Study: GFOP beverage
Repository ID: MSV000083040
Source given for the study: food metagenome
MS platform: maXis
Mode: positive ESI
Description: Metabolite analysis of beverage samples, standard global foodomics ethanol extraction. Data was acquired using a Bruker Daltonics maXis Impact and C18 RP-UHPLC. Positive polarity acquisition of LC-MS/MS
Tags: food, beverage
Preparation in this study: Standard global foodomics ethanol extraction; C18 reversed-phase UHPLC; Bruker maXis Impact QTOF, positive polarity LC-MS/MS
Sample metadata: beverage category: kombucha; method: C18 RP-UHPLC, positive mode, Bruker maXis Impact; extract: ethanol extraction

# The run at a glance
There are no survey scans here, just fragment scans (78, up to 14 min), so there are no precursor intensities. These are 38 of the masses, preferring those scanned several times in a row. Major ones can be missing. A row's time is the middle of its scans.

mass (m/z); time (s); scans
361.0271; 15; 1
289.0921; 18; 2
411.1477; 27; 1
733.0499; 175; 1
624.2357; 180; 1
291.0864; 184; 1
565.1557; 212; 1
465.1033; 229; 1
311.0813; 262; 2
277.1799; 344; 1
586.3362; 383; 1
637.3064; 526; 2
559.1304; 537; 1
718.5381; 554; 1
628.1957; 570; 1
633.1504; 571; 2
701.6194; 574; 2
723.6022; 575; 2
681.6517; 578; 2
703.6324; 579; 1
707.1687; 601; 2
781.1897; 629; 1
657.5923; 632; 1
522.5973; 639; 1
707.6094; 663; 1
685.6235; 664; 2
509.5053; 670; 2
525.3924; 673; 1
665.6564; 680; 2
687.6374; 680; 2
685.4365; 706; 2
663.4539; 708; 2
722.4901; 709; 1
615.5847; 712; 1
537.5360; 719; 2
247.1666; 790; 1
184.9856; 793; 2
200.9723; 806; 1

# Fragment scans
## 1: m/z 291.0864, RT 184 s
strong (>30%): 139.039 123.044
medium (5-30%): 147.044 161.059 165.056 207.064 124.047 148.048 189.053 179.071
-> [M+H]+, C15H14O6, Oc1cc(O)c2c(c1)OC(c1ccc(O)c(O)c1)C(O)C2, epicatechin [level 2] The spectrum does not separate it from 3`,4,4`,5,7-Pentahydroxyflavan (Oc1cc(O)c2c(c1)OC(c1ccc(O)c(O)c1)CC2O). Belongs to Flavonoids.
Fragment ions:
- 123.044 C7H7O2+
- 139.039 C7H7O3+
- 147.044 C9H7O2+
- 161.059 C10H9O2+
- 165.056 C9H9O3+
- 179.071 C10H11O3+
- 189.053 C11H9O3+
- 207.064 C11H11O4+ (loss of C4H4O2)

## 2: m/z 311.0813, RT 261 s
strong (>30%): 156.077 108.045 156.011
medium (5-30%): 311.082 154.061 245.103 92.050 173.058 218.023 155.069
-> Likely Sulfadimethoxine, COc1cc(NS(=O)(=O)c2ccc(N)cc2)nc(OC)n1 (C12H14N4O4S, [M+H]+).
Fragment ions:
- 92.050 C6H6N+ (*c1ccc(N)cc1)
- 108.045 C6H6NO+
- 154.061 C6H8N3O2+ (*Nc1cc(OC)nc(OC)n1)
- 156.011 C6H6NO2S+ (*S(=O)(=O)c1ccc(N)cc1)
- 156.077 C6H10N3O2+ (*Nc1cc(OC)nc(OC)n1)
- 218.023 C6H8N3O4S+ (*S(=O)(=O)Nc1cc(OC)nc(OC)n1)
- 245.103 C12H13N4O2+ (loss of H2O2S)
- 311.082 C12H15N4O4S+ precursor
Possible structures for C12H14N4O4S [M+H]+ (probability):
- Sulfadimethoxine, COc1cc(NS(=O)(=O)c2ccc(N)cc2)nc(OC)n1 0.79
- sulphamoprine, COc1cc(OC)nc(NS(=O)(=O)c2ccc(N)cc2)n1 0.09
- Sulfadoxine, COc1ncnc(NS(=O)(=O)c2ccc(N)cc2)c1OC 0.05
- something else 0.07

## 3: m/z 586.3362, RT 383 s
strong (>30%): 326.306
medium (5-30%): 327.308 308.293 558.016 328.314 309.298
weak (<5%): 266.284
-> A weak lead: PI-Cer 20:0;O2, C26H52NO11P, [M+H]+.
Fragment ions:
- 308.293 C20H38NO+
- 326.306 C20H40NO2+

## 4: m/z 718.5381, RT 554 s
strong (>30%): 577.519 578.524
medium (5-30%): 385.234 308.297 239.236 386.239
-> Lipid: PE 34:1 (C39H76NO8P, [M+H]+).
Fragment ions:
- 239.236 C16H31O+
- 385.234 C17H38O7P+
- 577.519 C37H69O4+

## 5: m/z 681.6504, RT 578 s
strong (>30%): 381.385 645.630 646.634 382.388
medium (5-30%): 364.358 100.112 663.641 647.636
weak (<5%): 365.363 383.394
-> Tentatively CCCCCCC(O)CCCCCCCCCCC(=O)NCCCCCCNC(=O)CCCCCCCCCCC(O)CCCCCC or a related isomer (C42H84N2O4, [M+H]+). Class: Fatty Acyls.
Fragment ions:
- 100.112 C6H14N+
- 364.358 C24H46NO+
- 381.385 C24H49N2O+
- 645.630 C42H81N2O2+ (loss of 2 H2O)
- 663.641 C42H83N2O3+ (loss of H2O)

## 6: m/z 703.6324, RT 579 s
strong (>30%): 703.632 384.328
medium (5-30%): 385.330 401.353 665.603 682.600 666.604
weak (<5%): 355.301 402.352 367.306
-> Elutes with scan 5, and together they fit one molecule, C42H84N2O4, as [M+H]+ there and [M+Na]+ here. From this scan alone: Tentatively CCCCCCCCC=CCCCCCCCC(=O)OCC(CN1CCN(C)CC1)OC(=O)CCCCCCCC=CCCCCCCCC or a related isomer (C44H82N2O4, [M+H]+). This scan alone may not settle the call.
Fragment ions:
- 355.301 C25H39O+
- 384.328 C26H42NO+
- 401.353 C26H45N2O+
- 402.352 C27H46O2+•
- 666.604 C44H78N2O2+•
- 703.632 C44H83N2O4+ precursor

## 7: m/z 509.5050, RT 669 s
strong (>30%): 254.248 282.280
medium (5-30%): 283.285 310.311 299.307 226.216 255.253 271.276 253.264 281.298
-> Tentatively N-[2-(tetradecanoylamino)ethyl]hexadecanamide, CCCCCCCCCCCCCCCC(=O)NCCNC(=O)CCCCCCCCCCCCC or a related isomer (C32H64N2O2, [M+H]+). Class: Fatty Acyls.
Fragment ions:
- 226.216 C14H28NO+
- 253.264 C16H33N2+
- 254.248 C16H32NO+
- 271.276 C16H35N2O+
- 282.280 C18H36NO+
- 299.307 C18H39N2O+
- 310.311 C20H40NO+

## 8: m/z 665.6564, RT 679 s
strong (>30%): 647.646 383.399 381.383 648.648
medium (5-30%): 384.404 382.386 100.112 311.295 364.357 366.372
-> Ion C42H85N2O3+, likely [M+H]+ of C42H84N2O3; structure open. Class: Fatty Acyls.
Fragment ions:
- 100.112 C6H14N+
- 311.295 C20H39O2+
- 364.357 C24H46NO+
- 366.372 C24H48NO+
- 381.383 C24H49N2O+
- 383.399 C24H51N2O+
- 647.646 C42H83N2O2+ (loss of H2O)
Possible structures for C42H84N2O3 [M+H]+ (probability):
- CCCCCCCCCCCCCCCCCC(=O)NCCCCCCNC(=O)CCCCCCCCCCC(O)CCCCCC (in silico) 0.19
- something else 0.81

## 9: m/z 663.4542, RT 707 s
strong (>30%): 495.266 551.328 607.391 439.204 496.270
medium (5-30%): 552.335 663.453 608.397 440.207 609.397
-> Level 2: Tris(2,4-di-tert-butylphenyl)phosphate | C42H63O4P | [M+H]+ | CC(C)(C)c1ccc(OP(=O)(Oc2ccc(C(C)(C)C)cc2C(C)(C)C)Oc2ccc(C(C)(C)C)cc2C(C)(C)C)c(C(C)(C)C)c1. Compound class: Organic phosphoric acids and derivatives.
Fragment ions:
- 439.204 C26H32O4P+
- 495.266 C30H40O4P+
- 551.328 C34H48O4P+
- 607.391 C38H56O4P+ (loss of C4H8)
- 608.397 C38H57O4P+•
- 663.453 C42H64O4P+ precursor

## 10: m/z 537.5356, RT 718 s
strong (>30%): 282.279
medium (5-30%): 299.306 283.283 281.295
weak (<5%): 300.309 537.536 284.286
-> Tentatively N-[2-(hexadecanoylamino)ethyl]hexadecanamide, CCCCCCCCCCCCCCCC(=O)NCCNC(=O)CCCCCCCCCCCCCCC or a related isomer (C34H68N2O2, [M+H]+). Class: Fatty Acyls.
Fragment ions:
- 281.295 C18H37N2+
- 282.279 C18H36NO+
- 299.306 C18H39N2O+
- 537.536 C34H69N2O2+ precursor

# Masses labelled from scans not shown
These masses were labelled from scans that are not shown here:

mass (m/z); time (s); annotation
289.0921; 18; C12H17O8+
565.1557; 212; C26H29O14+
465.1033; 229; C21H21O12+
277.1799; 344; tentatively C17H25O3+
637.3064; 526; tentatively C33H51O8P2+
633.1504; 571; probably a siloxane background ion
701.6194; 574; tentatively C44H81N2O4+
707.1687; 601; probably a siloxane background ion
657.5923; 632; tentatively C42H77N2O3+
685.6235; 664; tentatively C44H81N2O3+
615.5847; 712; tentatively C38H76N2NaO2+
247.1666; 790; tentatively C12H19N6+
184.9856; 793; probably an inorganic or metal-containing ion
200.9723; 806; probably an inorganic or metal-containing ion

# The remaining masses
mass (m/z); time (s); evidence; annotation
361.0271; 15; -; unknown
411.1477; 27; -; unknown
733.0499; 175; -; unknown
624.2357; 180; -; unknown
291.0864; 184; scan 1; putatively epicatechin or an isomer, C15H14O6 [M+H]+
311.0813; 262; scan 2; likely Sulfadimethoxine, C12H14N4O4S [M+H]+, often an added standard
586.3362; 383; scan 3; tentatively PI-Cer 20:0;O2, C26H52NO11P [M+H]+
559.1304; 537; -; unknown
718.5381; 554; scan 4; PE 34:1, C39H76NO8P [M+H]+
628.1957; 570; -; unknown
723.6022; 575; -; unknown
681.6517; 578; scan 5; tentatively CCCCCCC(O)CCCCCCCCCCC(=O)NCCCCCCNC(=O)CCCCCCCCCCC(O)CCCCCC or an isomer, C42H84N2O4 [M+H]+, usually a lab contaminant
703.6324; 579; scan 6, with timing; tentatively CCCCCCCCC=CCCCCCCCC(=O)OCC(CN1CCN(C)CC1)OC(=O)CCCCCCCC=CCCCCCCCC or an isomer, C44H82N2O4 [M+H]+, though it may just be [M+Na]+ of the molecule that gives 681.6517 (C42H84N2O4), usually a lab contaminant
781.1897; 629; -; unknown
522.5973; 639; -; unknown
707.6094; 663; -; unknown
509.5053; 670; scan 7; tentatively N-[2-(tetradecanoylamino)ethyl]hexadecanamide or an isomer, C32H64N2O2 [M+H]+, usually a lab contaminant
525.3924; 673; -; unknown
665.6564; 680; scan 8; probably C42H84N2O3 [M+H]+
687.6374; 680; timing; probably [M+Na]+ of the molecule that gives 665.6564 (C42H84N2O3)
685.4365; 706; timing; probably [M+Na]+ of the molecule that gives 663.4539 (putatively Tris(2,4-di-tert-butylphenyl)phosphate), usually a lab contaminant
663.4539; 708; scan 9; putatively Tris(2,4-di-tert-butylphenyl)phosphate, C42H63O4P [M+H]+, usually a lab contaminant
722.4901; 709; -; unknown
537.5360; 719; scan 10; tentatively N-[2-(hexadecanoylamino)ethyl]hexadecanamide or an isomer, C34H68N2O2 [M+H]+, usually a lab contaminant

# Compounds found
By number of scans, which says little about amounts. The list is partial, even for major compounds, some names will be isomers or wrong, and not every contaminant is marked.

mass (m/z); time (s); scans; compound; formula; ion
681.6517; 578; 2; tentatively CCCCCCC(O)CCCCCCCCCCC(=O)NCCCCCCNC(=O)CCCCCCCCCCC(O)CCCCCC or an isomer, usually a lab contaminant; C42H84N2O4; [M+H]+
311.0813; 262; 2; likely Sulfadimethoxine, often an added standard; C12H14N4O4S; [M+H]+
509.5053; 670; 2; tentatively N-[2-(tetradecanoylamino)ethyl]hexadecanamide or an isomer, usually a lab contaminant; C32H64N2O2; [M+H]+
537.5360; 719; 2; tentatively N-[2-(hexadecanoylamino)ethyl]hexadecanamide or an isomer, usually a lab contaminant; C34H68N2O2; [M+H]+
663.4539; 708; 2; putatively Tris(2,4-di-tert-butylphenyl)phosphate, usually a lab contaminant; C42H63O4P; [M+H]+
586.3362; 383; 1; tentatively PI-Cer 20:0;O2; C26H52NO11P; [M+H]+
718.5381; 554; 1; PE 34:1; C39H76NO8P; [M+H]+
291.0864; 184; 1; putatively epicatechin or an isomer; C15H14O6; [M+H]+